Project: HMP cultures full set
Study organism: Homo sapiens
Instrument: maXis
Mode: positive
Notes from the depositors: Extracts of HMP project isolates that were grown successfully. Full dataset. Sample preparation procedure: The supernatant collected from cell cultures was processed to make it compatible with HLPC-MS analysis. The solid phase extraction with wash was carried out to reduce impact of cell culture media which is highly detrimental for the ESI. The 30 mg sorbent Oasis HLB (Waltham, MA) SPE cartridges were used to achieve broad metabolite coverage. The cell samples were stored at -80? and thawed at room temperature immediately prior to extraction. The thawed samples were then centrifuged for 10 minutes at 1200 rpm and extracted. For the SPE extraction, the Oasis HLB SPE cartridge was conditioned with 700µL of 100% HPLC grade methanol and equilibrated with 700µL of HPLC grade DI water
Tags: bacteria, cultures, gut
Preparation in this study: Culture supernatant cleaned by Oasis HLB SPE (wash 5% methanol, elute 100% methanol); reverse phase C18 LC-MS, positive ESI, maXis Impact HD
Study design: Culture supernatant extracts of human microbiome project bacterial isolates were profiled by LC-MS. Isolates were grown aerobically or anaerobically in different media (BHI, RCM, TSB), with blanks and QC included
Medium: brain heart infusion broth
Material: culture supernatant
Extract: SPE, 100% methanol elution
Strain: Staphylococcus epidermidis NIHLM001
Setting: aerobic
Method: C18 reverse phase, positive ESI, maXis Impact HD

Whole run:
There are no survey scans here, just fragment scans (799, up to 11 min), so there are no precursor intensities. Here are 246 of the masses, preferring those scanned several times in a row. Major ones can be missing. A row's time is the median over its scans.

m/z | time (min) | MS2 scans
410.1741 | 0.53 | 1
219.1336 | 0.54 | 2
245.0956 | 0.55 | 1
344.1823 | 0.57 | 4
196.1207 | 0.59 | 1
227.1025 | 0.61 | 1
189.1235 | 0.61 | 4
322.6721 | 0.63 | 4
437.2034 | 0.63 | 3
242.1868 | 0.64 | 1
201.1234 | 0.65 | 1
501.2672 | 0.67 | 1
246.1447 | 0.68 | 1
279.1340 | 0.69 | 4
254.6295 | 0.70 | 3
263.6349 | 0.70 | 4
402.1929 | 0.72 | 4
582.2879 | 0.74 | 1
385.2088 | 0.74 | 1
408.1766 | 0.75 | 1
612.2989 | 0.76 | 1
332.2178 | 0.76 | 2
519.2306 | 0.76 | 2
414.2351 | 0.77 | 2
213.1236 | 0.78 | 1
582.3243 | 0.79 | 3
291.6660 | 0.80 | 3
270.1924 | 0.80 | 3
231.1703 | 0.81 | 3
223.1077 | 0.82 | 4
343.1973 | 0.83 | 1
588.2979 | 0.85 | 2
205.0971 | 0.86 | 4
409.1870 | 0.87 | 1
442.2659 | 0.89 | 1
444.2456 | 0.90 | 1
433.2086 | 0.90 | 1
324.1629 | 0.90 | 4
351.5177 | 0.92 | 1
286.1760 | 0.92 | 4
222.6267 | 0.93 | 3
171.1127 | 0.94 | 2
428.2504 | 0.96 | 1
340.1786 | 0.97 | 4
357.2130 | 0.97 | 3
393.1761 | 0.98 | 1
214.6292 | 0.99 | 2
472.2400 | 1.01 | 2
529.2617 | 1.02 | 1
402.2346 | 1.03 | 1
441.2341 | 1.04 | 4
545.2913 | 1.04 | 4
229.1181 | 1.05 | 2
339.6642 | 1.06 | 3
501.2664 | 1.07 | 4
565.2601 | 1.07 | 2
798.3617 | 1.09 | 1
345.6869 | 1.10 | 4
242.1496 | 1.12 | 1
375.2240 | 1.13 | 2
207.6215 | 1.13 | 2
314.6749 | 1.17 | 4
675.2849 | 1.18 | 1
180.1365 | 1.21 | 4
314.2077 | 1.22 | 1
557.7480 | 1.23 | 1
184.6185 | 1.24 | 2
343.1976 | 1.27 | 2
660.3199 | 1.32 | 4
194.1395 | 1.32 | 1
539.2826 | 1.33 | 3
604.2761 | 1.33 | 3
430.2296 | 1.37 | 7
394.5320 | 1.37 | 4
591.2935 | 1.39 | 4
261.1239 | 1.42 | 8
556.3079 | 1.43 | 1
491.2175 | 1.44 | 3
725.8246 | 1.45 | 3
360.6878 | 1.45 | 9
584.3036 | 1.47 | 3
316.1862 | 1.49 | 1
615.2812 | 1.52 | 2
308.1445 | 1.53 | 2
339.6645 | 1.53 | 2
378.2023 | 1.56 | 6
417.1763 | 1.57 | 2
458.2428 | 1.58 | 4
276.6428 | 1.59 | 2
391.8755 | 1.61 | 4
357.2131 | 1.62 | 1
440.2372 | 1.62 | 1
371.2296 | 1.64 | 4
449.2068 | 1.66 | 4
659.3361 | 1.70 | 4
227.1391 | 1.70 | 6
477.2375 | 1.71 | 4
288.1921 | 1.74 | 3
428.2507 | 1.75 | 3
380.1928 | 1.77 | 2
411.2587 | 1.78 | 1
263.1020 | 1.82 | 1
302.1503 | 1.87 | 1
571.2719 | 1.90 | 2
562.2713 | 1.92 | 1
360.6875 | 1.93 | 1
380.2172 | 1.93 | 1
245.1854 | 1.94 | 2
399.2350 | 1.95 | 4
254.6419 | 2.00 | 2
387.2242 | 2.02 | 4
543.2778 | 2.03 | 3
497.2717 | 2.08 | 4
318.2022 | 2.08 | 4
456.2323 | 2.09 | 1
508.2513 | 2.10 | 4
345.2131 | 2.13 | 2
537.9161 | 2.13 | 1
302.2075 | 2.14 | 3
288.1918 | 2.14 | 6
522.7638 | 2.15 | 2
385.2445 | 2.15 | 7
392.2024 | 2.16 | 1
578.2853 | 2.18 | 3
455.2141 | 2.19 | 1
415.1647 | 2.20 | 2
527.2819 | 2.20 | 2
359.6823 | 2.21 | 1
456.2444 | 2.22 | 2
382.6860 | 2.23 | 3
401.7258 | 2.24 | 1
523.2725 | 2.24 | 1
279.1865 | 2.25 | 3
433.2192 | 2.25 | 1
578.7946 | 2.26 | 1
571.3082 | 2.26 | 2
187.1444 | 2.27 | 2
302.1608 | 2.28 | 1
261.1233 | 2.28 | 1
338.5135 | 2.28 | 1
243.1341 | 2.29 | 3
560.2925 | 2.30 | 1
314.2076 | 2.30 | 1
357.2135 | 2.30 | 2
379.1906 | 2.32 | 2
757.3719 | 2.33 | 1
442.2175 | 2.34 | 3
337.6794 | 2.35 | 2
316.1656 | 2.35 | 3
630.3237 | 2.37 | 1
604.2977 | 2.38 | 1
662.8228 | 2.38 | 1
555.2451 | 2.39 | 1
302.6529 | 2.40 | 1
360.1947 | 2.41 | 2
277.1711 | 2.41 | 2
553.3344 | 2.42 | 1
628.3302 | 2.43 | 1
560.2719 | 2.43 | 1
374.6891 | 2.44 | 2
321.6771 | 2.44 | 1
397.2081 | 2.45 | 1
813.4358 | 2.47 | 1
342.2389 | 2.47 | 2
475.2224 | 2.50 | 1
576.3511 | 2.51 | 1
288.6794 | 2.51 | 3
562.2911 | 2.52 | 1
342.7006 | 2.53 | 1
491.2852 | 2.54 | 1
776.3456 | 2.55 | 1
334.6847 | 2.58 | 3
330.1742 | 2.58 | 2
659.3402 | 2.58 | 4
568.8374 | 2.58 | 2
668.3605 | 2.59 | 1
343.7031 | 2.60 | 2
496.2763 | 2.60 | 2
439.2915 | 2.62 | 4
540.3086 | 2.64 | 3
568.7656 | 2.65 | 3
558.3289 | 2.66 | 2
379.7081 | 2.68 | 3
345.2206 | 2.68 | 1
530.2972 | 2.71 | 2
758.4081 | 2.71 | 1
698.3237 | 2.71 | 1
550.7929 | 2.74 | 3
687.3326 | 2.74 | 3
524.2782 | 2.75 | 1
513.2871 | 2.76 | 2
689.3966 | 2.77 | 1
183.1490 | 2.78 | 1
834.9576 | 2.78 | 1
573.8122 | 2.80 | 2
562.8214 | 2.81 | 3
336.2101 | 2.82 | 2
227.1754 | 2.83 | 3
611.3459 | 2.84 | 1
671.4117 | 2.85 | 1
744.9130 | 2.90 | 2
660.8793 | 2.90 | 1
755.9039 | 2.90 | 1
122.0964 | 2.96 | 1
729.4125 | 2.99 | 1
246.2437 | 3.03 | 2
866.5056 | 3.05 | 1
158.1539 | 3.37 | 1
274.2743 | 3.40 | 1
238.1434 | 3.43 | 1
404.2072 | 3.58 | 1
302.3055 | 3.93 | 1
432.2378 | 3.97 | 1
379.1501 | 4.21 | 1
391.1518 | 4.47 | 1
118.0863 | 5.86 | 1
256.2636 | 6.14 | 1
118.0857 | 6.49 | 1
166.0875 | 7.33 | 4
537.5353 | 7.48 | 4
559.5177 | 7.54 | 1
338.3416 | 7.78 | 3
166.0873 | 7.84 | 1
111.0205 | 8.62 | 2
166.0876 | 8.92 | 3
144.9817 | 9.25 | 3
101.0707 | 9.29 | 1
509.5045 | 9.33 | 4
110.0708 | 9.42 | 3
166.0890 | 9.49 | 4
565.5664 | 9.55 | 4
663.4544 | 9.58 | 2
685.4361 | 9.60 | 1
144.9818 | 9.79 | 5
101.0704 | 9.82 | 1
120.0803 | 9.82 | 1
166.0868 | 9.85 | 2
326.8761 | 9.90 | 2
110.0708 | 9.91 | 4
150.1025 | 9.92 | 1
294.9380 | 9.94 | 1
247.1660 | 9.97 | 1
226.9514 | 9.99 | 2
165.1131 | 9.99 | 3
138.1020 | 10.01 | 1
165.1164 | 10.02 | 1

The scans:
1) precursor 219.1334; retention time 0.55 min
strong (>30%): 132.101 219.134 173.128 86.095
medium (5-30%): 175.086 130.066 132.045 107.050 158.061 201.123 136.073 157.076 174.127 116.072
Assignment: [M+H]+ of C9H18N2O4; a weak lead is Serylleucine, CC(C)CC(NC(=O)C(N)CO)C(=O)O or something close to it.
Annotated peaks:
- 219.134 C9H19N2O4+ (precursor)
- 201.123 C9H17N2O3+ (H2O lost)
- 173.128 C8H17N2O2+ (CH2O2 lost)
- 132.101 C6H14NO2+ (C3H5NO2 lost)
- 107.050 C7H7O+
- 86.095 C5H12N+ (C4H7NO4 lost)

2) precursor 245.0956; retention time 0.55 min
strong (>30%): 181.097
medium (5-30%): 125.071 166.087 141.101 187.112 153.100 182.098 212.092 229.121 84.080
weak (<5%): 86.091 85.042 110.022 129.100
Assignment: [M+H]+ of C10H16N2O3S; a weak lead is Cyclo(L-Pro-OMet), C[S+]([O-])CCC1NC(=O)C2CCCN2C1=O or something close to it. Class: Carboxylic acids and derivatives.
Annotated peaks:
- 181.097 C9H13N2O2+ (CH4OS lost)
- 166.087 C9H12NO2+ (CH5NOS lost)
- 141.101 C7H13N2O+ (C3H4O2S lost)
- 125.071 C6H9N2O+ (C4H8O2S lost)
- 110.022 C5H4NO2+ (C5H13NOS lost)
- 84.080 C5H10N+ (C5H7NO3S lost)

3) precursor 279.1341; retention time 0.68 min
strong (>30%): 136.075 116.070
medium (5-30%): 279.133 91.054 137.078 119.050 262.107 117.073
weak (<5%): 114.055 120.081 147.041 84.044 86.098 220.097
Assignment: [M+H]+ of tyrosyl-proline (C14H18N2O4); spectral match. NC(Cc1ccc(O)cc1)C(=O)N1CCCC1C(=O)O.
Annotated peaks:
- 279.133 C14H19N2O4+ (precursor)
- 262.107 C14H16NO4+ (NH3 lost)
- 147.041 C4H7N2O4+ (C10H12 lost)
- 136.075 C8H10NO+ tyrosine immonium
- 120.081 C8H10N+ phenylalanine immonium
- 116.070 C5H10NO2+ from *N1CCCC1C(=O)O
- 114.055 C5H8NO2+ from *N1CCCC1C(=O)O
- 91.054 C7H7+ benzyl/tropylium
- 84.044 C4H6NO+ (C10H13NO3 lost)

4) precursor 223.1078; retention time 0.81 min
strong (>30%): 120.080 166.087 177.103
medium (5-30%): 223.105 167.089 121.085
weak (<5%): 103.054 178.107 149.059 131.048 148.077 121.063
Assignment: Putatively Glycyl-L-phenylalanine (C11H14N2O3, [M+H]+): C(=O)(CN)NC(Cc1ccccc1)C(=O)O No standard was run, so an isomer is possible.
Annotated peaks:
- 223.105 C11H15N2O3+ (precursor)
- 166.087 C9H12NO2+ from *NC(Cc1ccccc1)C(=O)O
- 149.059 C9H9O2+ from *C(Cc1ccccc1)C(=O)O
- 131.048 C9H7O+ (C2H8N2O2 lost)
- 120.080 C8H10N+ phenylalanine immonium
- 103.054 C8H7+ (C3H8N2O3 lost)

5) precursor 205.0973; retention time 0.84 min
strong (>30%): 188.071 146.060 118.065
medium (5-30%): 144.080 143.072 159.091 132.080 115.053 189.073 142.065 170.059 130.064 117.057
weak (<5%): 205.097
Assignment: [M+H]+, C11H12N2O2, NC(Cc1c[nH]c2ccccc12)C(=O)O, Tryptophan [level 2].
Annotated peaks:
- 205.097 C11H13N2O2+ (precursor)
- 188.071 C11H10NO2+ (NH3 lost)
- 170.059 C11H8NO+ (H2O + NH3 lost)
- 159.091 C10H11N2+ tryptophan immonium
- 146.060 C9H8NO+ (C2H5NO lost)
- 144.080 C10H10N+ (CH3NO2 lost)
- 143.072 C10H9N+•
- 142.065 C10H8N+ (CH5NO2 lost)
- 132.080 C9H10N+ from *Cc1c[nH]c2ccccc12
- 130.064 C9H8N+ indolylmethyl (quinolinium)
- 118.065 C8H8N+ from *c1c[nH]c2ccccc12
- 115.053 C9H7+ (C2H6N2O2 lost)

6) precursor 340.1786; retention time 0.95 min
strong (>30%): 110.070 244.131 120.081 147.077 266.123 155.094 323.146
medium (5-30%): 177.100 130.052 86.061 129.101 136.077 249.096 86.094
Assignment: Likely Alogliptin, Cn1c(=O)cc(N2CCCC(N)C2)n(Cc2ccccc2C#N)c1=O or a close isomer (C18H21N5O2, [M+H]+). A better scan would help confirm this.
Annotated peaks:
- 177.100 C8H11N5+•
- 130.052 C8H6N2+•
- 129.101 C6H13N2O+
- 120.081 C8H10N+
- 110.070 C5H8N3+
- 86.061 C4H8NO+
Possible structures for C18H21N5O2 [M+H]+ (probability):
- Alogliptin, Cn1c(=O)cc(N2CCCC(N)C2)n(Cc2ccccc2C#N)c1=O 0.42
- not listed 0.58

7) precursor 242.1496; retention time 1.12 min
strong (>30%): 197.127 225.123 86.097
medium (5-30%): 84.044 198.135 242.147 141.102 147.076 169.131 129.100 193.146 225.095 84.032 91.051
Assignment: [M+H]+ of C11H19N3O3; a weak lead is CC(C)CC1NC(=O)C(CCC(N)=O)NC1=O or something close to it.
Annotated peaks:
- 242.147 C11H20N3O3+ (precursor)
- 225.123 C11H17N2O3+ (NH3 lost)
- 197.127 C10H17N2O2+ (CH3NO lost)
- 147.076 C5H11N2O3+ (C6H9N lost)
- 141.102 C7H13N2O+ (C4H7NO2 lost)
- 91.051 C2H7N2O2+ (C9H13NO lost)
- 86.097 C5H12N+ (C6H8N2O3 lost)
- 84.044 C4H6NO+ (C7H14N2O2 lost)

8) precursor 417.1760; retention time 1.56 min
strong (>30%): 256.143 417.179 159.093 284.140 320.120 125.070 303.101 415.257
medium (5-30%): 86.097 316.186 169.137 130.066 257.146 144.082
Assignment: Likely O=C(O)CC(NC(=O)C(Cc1c[nH]c2ccccc12)NC(=O)C1CCCN1)C(=O)O or a close isomer (C20H24N4O6, [M+H]+).
Annotated peaks:
- 417.179 C20H25N4O6+ (precursor)
- 316.186 C17H24N4O2+•
- 303.101 C18H13N3O2+•
- 284.140 C16H18N3O2+ (C4H7NO4 lost)
- 256.143 C15H18N3O+ (C5H7NO5 lost)
- 130.066 C9H8N+
- 125.070 C6H9N2O+
- 86.097 C5H12N+

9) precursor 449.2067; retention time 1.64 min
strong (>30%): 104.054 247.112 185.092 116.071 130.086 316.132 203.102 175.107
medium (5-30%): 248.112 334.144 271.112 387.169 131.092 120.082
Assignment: Likely CSCCC(NC(=O)C(NC(=O)C(N)C(C)O)C(C)O)C(=O)N1CCCC1C(=O)O or a close isomer (C18H32N4O7S, [M+H]+). Class: Carboxylic acids and derivatives.
Annotated peaks:
- 387.169 C16H27N4O5S+ (C2H6O2 lost)
- 316.132 C13H22N3O4S+ (C5H11NO3 lost)
- 271.112 C12H19N2O3S+ (C6H14N2O4 lost)
- 248.112 C10H18NO6+
- 247.112 C10H19N2O3S+
- 203.102 C8H15N2O4+
- 185.092 C8H13N2O3+
- 175.107 C7H15N2O3+
- 130.086 C6H12NO2+
- 116.071 C5H10NO2+
- 104.054 C4H10NS+

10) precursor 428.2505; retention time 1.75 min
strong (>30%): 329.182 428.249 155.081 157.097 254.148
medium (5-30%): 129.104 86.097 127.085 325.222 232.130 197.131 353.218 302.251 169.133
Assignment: Likely CC(C)C(N)C(=O)N1CCCC1C(=O)NCC(=O)NC(C(=O)NCC(=O)O)C(C)C or a close isomer (C19H33N5O6, [M+H]+).
Annotated peaks:
- 428.249 C19H34N5O6+ (precursor)
- 353.218 C17H29N4O4+ (C2H5NO2 lost)
- 329.182 C14H25N4O5+ (C5H9NO lost)
- 325.222 C16H29N4O3+ (C3H5NO3 lost)
- 254.148 C12H20N3O3+ (C7H14N2O3 lost)
- 232.130 C9H18N3O4+ (C10H16N2O2 lost)
- 197.131 C15H17+
- 169.133 C9H17N2O+
- 157.097 C7H13N2O2+
- 155.081 C7H11N2O2+
- 86.097 C5H12N+

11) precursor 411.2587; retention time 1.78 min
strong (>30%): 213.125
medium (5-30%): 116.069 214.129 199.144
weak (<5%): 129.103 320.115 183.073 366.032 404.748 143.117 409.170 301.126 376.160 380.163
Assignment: Likely CC(C)C(N)C(=O)NC(C(=O)N1CCCC1C(=O)N1CCCC1C(=O)O)C(C)C or a close isomer (C20H34N4O5, [M+H]+).
Annotated peaks:
- 199.144 C10H19N2O2+
- 129.103 C6H13N2O+

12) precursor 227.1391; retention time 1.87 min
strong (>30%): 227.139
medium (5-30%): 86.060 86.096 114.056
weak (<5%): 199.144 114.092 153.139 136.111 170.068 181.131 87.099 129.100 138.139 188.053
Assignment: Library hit: cyclo(L-Leu-L-4-Hyp); C11H18N2O3; [M+H]+; OC1CC2C(=O)NC(CC(C)C)C(=O)N2C1. A positional isomer or stereoisomer could give the same spectrum.
Annotated peaks:
- 227.139 C11H19N2O3+ (precursor)
- 199.144 C10H19N2O2+ (CO lost)
- 170.068 C7H10N2O3+•
- 153.139 C9H17N2+ (C2H2O3 lost)
- 136.111 C9H14N+ (C2H5NO3 lost)
- 114.056 C5H8NO2+ (C6H11NO lost)
- 86.096 C5H12N+ (C6H7NO3 lost)
- 86.060 C4H8NO+ (C7H11NO2 lost)

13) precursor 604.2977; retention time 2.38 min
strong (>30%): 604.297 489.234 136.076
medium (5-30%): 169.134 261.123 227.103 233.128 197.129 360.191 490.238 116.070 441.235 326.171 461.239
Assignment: Likely beta-casochemotide-1, CC(C)C(NC(=O)C1CCCN1C(=O)C(N)Cc1ccc(O)cc1)C(=O)NC(CCC(=O)O)C(=O)N1CCCC1C(=O)O or a close isomer (C29H41N5O9, [M+H]+). Class: Polypeptides.
Annotated peaks:
- 604.297 C29H42N5O9+ (precursor)
- 489.234 C24H33N4O7+ (C5H9NO2 lost)
- 360.191 C19H26N3O4+
- 326.171 C15H24N3O5+
- 261.123 C14H17N2O3+
- 233.128 C13H17N2O2+
- 227.103 C10H15N2O4+
- 197.129 C10H17N2O2+
- 169.134 C9H17N2O+
- 136.076 C8H10NO+
- 116.070 C5H10NO2+

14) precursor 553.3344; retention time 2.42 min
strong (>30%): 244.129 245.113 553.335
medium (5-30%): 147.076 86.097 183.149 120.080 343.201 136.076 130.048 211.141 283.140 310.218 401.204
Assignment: [M+H]+ of C26H44N6O7; a weak lead is CC(C)CC(N)C(=O)N1CCCC1C(=O)NC(C(=O)N1CCCC1C(=O)NC(CCC(N)=O)C(=O)O)C(C)C or something close to it.
Annotated peaks:
- 553.335 C26H45N6O7+ (precursor)
- 401.204 C17H29N4O7+ (C9H16N2 lost)
- 343.201 C20H27N2O3+
- 310.218 C21H28NO+
- 283.140 C12H19N4O4+
- 244.129 C10H18N3O4+
- 211.141 C6H19N4O4+
- 183.149 C10H19N2O+
- 147.076 C5H11N2O3+
- 136.076 C8H10NO+
- 120.080 C8H10N+
- 86.097 C5H12N+

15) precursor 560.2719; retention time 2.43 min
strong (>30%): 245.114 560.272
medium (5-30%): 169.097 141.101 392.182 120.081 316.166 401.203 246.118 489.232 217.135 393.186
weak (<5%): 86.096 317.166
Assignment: Likely CC(N)C(=O)N1CCCC1C(=O)NC(Cc1ccccc1)C(=O)N1CCCC1C(=O)NC(CCC(=O)O)C(=O)O or a close isomer (C27H37N5O8, [M+H]+).
Annotated peaks:
- 560.272 C27H38N5O8+ (precursor)
- 489.232 C24H33N4O7+ (C3H5NO lost)
- 316.166 C17H22N3O3+
- 245.114 C10H17N2O5+
- 169.097 C8H13N2O2+
- 141.101 C7H13N2O+
- 120.081 C8H10N+
- 86.096 C5H12N+

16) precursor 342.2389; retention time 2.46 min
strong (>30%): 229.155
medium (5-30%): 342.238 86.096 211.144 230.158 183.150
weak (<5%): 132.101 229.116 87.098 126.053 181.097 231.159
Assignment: diprotin A, C17H31N3O4, [M+H]+, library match (level 2). SMILES O=C(NC(C(=O)O)C(C)CC)C1CCCN1C(=O)C(N)C(C)CC Regioisomers cannot be ruled out by MS2.
Annotated peaks:
- 342.238 C17H32N3O4+ (precursor)
- 229.155 C11H21N2O3+ (C6H11NO lost)
- 211.144 C11H19N2O2+ (C6H13NO2 lost)
- 183.150 C10H19N2O+ (C7H13NO3 lost)
- 132.101 C6H14NO2+
- 86.096 C5H12N+

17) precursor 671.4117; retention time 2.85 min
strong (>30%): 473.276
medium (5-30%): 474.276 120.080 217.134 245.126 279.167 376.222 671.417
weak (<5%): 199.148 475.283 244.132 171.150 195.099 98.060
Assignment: [M+H]+ of C35H54N6O7; a weak lead is CC(C)CC(NC(=O)C(Cc1ccccc1)NC(=O)C1CCCN1C(=O)C1CCCN1C(=O)C(NC(=O)C(N)C(C)C)C(C)C)C(=O)O or something close to it.
Annotated peaks:
- 671.417 C35H55N6O7+ (precursor)
- 473.276 C25H37N4O5+ (C10H18N2O2 lost)
- 376.222 C20H30N3O4+
- 217.134 C13H17N2O+
- 120.080 C8H10N+

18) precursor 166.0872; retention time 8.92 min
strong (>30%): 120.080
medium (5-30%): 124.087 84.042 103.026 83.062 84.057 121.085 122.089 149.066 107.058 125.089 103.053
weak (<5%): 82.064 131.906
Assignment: [M+H]+ of C9H11NO2, probably Phenylalanine, NC(Cc1ccccc1)C(=O)O.
Annotated peaks:
- 120.080 C8H10N+ phenylalanine immonium
- 103.053 C8H7+ (CH5NO2 lost)
- 82.064 C5H8N+ (C4H4O2 lost)
Possible structures for C9H11NO2 [M+H]+ (probability):
- Phenylalanine, NC(Cc1ccccc1)C(=O)O 0.87
- not listed 0.13

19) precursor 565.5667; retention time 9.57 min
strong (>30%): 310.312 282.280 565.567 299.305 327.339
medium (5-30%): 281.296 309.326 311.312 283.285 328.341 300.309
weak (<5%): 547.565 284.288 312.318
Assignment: Likely N-[2-(hexadecanoylamino)ethyl]octadecanamide, CCCCCCCCCCCCCCCCCC(=O)NCCNC(=O)CCCCCCCCCCCCCCC or a close isomer (C36H72N2O2, [M+H]+).
Annotated peaks:
- 565.567 C36H73N2O2+ (precursor)
- 327.339 C20H43N2O+
- 310.312 C20H40NO+
- 309.326 C20H41N2+
- 299.305 C18H39N2O+
- 282.280 C18H36NO+
- 281.296 C18H37N2+

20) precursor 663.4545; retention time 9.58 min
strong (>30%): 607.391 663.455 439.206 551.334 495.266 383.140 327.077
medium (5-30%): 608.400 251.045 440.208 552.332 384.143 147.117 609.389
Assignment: [M+H]+ of C42H63O4P, probably Tris(2,4-di-tert-butylphenyl)phosphate, CC(C)(C)c1ccc(OP(=O)(Oc2ccc(C(C)(C)C)cc2C(C)(C)C)Oc2ccc(C(C)(C)C)cc2C(C)(C)C)c(C(C)(C)C)c1.
Annotated peaks:
- 663.455 C42H64O4P+ (precursor)
- 608.400 C38H57O4P+•
- 607.391 C38H56O4P+ (C4H8 lost)
- 552.332 C34H49O4P+•
- 495.266 C30H40O4P+ (C12H24 lost)
- 439.206 C26H32O4P+
- 383.140 C22H24O4P+
- 251.045 C12H12O4P+
- 147.117 C11H15+
Possible structures for C42H63O4P [M+H]+ (probability):
- Tris(2,4-di-tert-butylphenyl)phosphate, CC(C)(C)c1ccc(OP(=O)(Oc2ccc(C(C)(C)C)cc2C(C)(C)C)Oc2ccc(C(C)(C)C)cc2C(C)(C)C)c(C(C)(C)C)c1 0.79
- not listed 0.21

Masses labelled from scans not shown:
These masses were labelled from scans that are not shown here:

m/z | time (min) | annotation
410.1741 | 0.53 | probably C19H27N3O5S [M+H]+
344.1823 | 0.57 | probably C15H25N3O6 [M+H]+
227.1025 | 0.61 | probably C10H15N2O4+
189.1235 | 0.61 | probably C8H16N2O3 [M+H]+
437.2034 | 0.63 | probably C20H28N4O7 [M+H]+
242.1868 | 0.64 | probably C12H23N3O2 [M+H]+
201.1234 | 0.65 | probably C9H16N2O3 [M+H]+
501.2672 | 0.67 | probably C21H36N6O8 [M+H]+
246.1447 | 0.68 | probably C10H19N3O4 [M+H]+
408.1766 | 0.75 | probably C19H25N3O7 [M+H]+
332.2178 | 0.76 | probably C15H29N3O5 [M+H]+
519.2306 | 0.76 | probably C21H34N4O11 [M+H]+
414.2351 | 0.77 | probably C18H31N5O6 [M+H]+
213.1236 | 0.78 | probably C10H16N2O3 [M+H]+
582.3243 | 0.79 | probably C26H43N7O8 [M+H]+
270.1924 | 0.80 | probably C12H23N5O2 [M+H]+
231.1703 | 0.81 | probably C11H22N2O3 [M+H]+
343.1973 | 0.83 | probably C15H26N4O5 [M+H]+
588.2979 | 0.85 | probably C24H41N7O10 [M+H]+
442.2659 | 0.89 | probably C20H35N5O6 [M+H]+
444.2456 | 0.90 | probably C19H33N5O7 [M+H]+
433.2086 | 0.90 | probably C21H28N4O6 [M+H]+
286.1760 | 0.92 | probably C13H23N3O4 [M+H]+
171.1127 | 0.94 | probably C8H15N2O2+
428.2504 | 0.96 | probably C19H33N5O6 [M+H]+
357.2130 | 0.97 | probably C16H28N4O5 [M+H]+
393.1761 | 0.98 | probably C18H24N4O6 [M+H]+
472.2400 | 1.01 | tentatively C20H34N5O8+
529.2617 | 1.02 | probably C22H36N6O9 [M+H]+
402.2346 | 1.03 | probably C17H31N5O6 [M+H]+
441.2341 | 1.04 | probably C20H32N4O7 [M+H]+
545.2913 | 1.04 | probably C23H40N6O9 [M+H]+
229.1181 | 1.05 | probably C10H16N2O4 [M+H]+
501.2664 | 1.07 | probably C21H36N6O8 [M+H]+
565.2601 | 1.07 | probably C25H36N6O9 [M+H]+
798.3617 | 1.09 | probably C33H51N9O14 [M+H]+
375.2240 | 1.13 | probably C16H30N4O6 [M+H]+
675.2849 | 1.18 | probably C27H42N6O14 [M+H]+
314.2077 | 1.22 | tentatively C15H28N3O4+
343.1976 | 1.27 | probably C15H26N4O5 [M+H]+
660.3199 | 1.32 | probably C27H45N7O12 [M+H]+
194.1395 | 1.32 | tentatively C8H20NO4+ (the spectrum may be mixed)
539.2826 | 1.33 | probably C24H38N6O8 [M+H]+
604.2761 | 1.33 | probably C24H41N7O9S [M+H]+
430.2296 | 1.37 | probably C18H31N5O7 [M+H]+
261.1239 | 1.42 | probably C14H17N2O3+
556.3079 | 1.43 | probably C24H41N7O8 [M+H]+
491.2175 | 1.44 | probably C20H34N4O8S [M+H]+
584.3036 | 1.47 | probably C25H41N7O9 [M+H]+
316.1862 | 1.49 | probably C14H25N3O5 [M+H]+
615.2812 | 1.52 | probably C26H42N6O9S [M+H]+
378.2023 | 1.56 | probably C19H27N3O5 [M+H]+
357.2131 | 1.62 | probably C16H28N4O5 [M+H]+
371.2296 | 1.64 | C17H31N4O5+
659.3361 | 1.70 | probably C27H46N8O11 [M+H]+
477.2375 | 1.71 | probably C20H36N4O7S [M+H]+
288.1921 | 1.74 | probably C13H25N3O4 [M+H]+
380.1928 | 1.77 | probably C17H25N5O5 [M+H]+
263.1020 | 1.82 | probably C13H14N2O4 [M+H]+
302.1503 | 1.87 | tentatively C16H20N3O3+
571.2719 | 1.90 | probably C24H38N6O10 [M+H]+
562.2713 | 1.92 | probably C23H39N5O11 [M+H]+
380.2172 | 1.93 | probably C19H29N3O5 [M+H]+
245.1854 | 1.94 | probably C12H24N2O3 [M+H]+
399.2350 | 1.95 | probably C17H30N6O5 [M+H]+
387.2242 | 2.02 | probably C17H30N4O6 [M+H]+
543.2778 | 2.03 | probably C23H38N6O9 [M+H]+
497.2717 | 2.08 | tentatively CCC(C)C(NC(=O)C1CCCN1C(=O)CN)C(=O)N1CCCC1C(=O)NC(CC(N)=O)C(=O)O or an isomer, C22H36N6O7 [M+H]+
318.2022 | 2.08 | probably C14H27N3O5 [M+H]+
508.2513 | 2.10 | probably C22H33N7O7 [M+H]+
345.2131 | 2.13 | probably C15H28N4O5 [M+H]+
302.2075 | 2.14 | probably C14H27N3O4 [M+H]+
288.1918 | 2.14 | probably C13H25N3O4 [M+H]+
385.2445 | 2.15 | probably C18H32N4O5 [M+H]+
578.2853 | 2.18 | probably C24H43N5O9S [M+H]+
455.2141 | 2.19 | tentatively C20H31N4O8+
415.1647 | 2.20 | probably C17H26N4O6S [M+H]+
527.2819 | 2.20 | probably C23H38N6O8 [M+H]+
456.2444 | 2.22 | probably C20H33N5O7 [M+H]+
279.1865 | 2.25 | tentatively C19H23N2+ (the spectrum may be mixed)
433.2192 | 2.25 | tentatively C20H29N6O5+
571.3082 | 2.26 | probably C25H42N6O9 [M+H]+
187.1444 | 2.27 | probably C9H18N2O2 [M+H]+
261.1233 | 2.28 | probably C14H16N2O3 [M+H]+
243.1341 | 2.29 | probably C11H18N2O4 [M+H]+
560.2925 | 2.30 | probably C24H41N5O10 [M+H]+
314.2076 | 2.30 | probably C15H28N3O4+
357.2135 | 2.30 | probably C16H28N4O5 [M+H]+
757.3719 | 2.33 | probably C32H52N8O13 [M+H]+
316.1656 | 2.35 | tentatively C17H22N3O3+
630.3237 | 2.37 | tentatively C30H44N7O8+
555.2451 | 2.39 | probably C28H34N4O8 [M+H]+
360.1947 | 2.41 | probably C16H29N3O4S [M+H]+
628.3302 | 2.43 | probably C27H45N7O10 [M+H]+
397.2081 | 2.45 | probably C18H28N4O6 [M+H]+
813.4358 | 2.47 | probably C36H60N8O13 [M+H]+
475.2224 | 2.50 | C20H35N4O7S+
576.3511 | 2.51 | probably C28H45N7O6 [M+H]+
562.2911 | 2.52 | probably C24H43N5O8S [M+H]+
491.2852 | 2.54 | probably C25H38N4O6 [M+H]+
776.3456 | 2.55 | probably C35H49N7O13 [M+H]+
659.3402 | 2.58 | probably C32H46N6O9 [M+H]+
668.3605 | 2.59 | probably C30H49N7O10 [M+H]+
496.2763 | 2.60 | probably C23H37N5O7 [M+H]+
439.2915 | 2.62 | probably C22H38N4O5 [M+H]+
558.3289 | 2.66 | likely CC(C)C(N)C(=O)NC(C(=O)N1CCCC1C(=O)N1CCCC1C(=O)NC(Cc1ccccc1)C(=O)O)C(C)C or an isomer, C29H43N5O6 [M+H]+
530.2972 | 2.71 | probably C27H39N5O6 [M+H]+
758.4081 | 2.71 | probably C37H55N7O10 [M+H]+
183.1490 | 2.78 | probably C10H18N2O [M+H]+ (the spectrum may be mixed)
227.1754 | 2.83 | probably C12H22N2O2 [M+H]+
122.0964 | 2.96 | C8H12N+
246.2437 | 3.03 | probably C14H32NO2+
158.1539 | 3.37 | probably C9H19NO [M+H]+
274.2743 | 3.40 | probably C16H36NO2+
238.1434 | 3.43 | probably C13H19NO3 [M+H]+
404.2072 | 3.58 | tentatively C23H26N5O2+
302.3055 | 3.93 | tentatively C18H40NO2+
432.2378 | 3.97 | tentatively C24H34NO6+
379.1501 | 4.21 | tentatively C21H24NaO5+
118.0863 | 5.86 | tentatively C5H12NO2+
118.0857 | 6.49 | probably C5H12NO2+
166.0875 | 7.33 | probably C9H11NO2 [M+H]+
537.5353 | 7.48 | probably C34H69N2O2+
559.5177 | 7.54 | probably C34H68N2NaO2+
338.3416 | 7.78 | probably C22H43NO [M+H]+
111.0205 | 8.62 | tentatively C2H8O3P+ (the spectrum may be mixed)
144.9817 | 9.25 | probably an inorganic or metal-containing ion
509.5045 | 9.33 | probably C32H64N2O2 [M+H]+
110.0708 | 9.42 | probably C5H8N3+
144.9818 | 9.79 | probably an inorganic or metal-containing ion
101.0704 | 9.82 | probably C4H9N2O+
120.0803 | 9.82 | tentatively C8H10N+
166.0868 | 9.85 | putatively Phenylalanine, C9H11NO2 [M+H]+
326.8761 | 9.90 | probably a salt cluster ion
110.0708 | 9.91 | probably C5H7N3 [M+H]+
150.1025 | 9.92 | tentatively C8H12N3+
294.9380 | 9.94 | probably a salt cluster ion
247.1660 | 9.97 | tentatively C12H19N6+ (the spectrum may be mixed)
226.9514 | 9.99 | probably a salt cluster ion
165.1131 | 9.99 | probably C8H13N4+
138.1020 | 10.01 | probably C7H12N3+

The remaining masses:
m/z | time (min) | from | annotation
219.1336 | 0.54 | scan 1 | tentatively Serylleucine or an isomer, C9H18N2O4 [M+H]+
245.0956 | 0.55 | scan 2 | tentatively Cyclo(L-Pro-OMet) or an isomer, C10H16N2O3S [M+H]+
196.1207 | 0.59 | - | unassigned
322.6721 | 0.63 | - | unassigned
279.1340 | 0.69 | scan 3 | putatively tyrosyl-proline, C14H18N2O4 [M+H]+
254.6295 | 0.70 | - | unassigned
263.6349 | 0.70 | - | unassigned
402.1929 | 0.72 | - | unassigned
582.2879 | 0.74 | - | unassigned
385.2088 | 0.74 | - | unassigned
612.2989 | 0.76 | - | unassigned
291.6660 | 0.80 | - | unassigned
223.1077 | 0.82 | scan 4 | putatively Glycyl-L-phenylalanine, C11H14N2O3 [M+H]+
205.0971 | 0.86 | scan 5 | putatively Tryptophan, C11H12N2O2 [M+H]+
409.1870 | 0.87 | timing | probably [2M+H]+ of the molecule that gives 205.0971 (putatively Tryptophan)
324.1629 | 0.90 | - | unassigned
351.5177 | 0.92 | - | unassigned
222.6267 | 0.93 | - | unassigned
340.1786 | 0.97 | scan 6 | likely Alogliptin or an isomer, C18H21N5O2 [M+H]+
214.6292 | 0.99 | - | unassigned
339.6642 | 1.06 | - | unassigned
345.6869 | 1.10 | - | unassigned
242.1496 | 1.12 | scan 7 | tentatively CC(C)CC1NC(=O)C(CCC(N)=O)NC1=O or an isomer, C11H19N3O3 [M+H]+
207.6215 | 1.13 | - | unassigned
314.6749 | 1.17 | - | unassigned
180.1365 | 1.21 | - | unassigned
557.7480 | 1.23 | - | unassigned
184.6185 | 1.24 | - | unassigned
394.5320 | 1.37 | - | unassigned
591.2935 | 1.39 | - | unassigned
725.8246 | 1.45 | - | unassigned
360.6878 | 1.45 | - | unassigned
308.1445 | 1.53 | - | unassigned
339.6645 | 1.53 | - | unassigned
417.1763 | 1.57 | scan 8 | likely O=C(O)CC(NC(=O)C(Cc1c[nH]c2ccccc12)NC(=O)C1CCCN1)C(=O)O or an isomer, C20H24N4O6 [M+H]+
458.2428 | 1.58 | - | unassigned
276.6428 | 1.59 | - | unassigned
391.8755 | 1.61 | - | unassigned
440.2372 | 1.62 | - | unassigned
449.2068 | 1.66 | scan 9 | likely CSCCC(NC(=O)C(NC(=O)C(N)C(C)O)C(C)O)C(=O)N1CCCC1C(=O)O or an isomer, C18H32N4O7S [M+H]+
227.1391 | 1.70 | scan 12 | putatively cyclo(L-Leu-L-4-Hyp) or an isomer, C11H18N2O3 [M+H]+
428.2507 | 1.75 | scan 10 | likely CC(C)C(N)C(=O)N1CCCC1C(=O)NCC(=O)NC(C(=O)NCC(=O)O)C(C)C or an isomer, C19H33N5O6 [M+H]+
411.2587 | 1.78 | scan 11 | likely CC(C)C(N)C(=O)NC(C(=O)N1CCCC1C(=O)N1CCCC1C(=O)O)C(C)C or an isomer, C20H34N4O5 [M+H]+
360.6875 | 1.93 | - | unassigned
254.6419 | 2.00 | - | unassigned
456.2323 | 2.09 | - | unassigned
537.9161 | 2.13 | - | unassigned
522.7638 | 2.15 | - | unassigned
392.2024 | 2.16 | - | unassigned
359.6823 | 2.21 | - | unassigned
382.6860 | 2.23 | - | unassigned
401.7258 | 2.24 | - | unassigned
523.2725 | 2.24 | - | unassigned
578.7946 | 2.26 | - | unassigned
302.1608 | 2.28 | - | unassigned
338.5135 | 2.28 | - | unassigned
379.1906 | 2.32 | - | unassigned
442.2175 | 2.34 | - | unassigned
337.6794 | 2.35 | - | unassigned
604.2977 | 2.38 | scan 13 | likely beta-casochemotide-1 or an isomer, C29H41N5O9 [M+H]+
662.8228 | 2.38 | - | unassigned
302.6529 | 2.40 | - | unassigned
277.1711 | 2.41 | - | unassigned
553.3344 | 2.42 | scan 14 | tentatively CC(C)CC(N)C(=O)N1CCCC1C(=O)NC(C(=O)N1CCCC1C(=O)NC(CCC(N)=O)C(=O)O)C(C)C or an isomer, C26H44N6O7 [M+H]+
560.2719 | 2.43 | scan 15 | likely CC(N)C(=O)N1CCCC1C(=O)NC(Cc1ccccc1)C(=O)N1CCCC1C(=O)NC(CCC(=O)O)C(=O)O or an isomer, C27H37N5O8 [M+H]+
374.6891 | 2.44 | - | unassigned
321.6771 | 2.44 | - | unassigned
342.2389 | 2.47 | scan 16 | putatively diprotin A or an isomer, C17H31N3O4 [M+H]+
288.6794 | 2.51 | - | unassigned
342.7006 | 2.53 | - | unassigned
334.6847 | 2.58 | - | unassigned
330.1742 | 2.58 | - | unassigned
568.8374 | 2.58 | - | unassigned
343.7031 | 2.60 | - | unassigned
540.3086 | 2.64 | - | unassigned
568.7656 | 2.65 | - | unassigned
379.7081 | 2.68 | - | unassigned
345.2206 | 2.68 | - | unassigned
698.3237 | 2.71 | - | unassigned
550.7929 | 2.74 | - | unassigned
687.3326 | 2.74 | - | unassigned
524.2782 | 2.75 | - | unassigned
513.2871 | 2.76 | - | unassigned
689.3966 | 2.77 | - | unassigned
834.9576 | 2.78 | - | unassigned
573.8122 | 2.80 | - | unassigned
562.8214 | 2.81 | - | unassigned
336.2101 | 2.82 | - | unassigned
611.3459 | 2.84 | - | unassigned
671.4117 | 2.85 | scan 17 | tentatively CC(C)CC(NC(=O)C(Cc1ccccc1)NC(=O)C1CCCN1C(=O)C1CCCN1C(=O)C(NC(=O)C(N)C(C)C)C(C)C)C(=O)O or an isomer, C35H54N6O7 [M+H]+
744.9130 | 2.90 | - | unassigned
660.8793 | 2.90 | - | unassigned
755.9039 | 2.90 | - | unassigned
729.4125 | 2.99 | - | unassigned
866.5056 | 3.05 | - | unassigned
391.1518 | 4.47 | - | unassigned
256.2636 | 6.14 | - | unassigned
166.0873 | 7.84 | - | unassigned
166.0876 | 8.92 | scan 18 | likely Phenylalanine, C9H11NO2 [M+H]+
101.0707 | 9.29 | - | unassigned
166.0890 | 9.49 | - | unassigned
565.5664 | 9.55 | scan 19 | likely N-[2-(hexadecanoylamino)ethyl]octadecanamide or an isomer, C36H72N2O2 [M+H]+, usually a lab contaminant
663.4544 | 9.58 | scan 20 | likely Tris(2,4-di-tert-butylphenyl)phosphate, C42H63O4P [M+H]+, usually a lab contaminant
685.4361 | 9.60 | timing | probably [M+Na]+ of the molecule that gives 663.4544 (likely Tris(2,4-di-tert-butylphenyl)phosphate), usually a lab contaminant
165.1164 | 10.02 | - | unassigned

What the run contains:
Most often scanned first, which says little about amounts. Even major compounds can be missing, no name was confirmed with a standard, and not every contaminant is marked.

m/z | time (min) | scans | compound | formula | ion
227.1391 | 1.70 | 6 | putatively cyclo(L-Leu-L-4-Hyp) or an isomer | C11H18N2O3 | [M+H]+
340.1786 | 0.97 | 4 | likely Alogliptin or an isomer | C18H21N5O2 | [M+H]+
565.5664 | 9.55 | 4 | likely N-[2-(hexadecanoylamino)ethyl]octadecanamide or an isomer, usually a lab contaminant | C36H72N2O2 | [M+H]+
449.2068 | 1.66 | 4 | likely CSCCC(NC(=O)C(NC(=O)C(N)C(C)O)C(C)O)C(=O)N1CCCC1C(=O)O or an isomer | C18H32N4O7S | [M+H]+
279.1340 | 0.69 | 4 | putatively tyrosyl-proline | C14H18N2O4 | [M+H]+
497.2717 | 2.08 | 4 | tentatively CCC(C)C(NC(=O)C1CCCN1C(=O)CN)C(=O)N1CCCC1C(=O)NC(CC(N)=O)C(=O)O or an isomer | C22H36N6O7 | [M+H]+
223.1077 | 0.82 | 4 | putatively Glycyl-L-phenylalanine | C11H14N2O3 | [M+H]+
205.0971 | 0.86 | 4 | putatively Tryptophan | C11H12N2O2 | [M+H]+
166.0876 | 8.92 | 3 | likely Phenylalanine | C9H11NO2 | [M+H]+
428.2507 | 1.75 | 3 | likely CC(C)C(N)C(=O)N1CCCC1C(=O)NCC(=O)NC(C(=O)NCC(=O)O)C(C)C or an isomer | C19H33N5O6 | [M+H]+
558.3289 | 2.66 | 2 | likely CC(C)C(N)C(=O)NC(C(=O)N1CCCC1C(=O)N1CCCC1C(=O)NC(Cc1ccccc1)C(=O)O)C(C)C or an isomer | C29H43N5O6 | [M+H]+
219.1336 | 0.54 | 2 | tentatively Serylleucine or an isomer | C9H18N2O4 | [M+H]+
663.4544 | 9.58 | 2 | likely Tris(2,4-di-tert-butylphenyl)phosphate, usually a lab contaminant | C42H63O4P | [M+H]+
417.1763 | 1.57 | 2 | likely O=C(O)CC(NC(=O)C(Cc1c[nH]c2ccccc12)NC(=O)C1CCCN1)C(=O)O or an isomer | C20H24N4O6 | [M+H]+
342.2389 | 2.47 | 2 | putatively diprotin A or an isomer | C17H31N3O4 | [M+H]+
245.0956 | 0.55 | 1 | tentatively Cyclo(L-Pro-OMet) or an isomer | C10H16N2O3S | [M+H]+
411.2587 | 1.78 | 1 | likely CC(C)C(N)C(=O)NC(C(=O)N1CCCC1C(=O)N1CCCC1C(=O)O)C(C)C or an isomer | C20H34N4O5 | [M+H]+
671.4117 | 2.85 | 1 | tentatively CC(C)CC(NC(=O)C(Cc1ccccc1)NC(=O)C1CCCN1C(=O)C1CCCN1C(=O)C(NC(=O)C(N)C(C)C)C(C)C)C(=O)O or an isomer | C35H54N6O7 | [M+H]+
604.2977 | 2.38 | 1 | likely beta-casochemotide-1 or an isomer | C29H41N5O9 | [M+H]+
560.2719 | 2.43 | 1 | likely CC(N)C(=O)N1CCCC1C(=O)NC(Cc1ccccc1)C(=O)N1CCCC1C(=O)NC(CCC(=O)O)C(=O)O or an isomer | C27H37N5O8 | [M+H]+
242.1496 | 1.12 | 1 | tentatively CC(C)CC1NC(=O)C(CCC(N)=O)NC1=O or an isomer | C11H19N3O3 | [M+H]+
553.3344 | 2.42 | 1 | tentatively CC(C)CC(N)C(=O)N1CCCC1C(=O)NC(C(=O)N1CCCC1C(=O)NC(CCC(N)=O)C(=O)O)C(C)C or an isomer | C26H44N6O7 | [M+H]+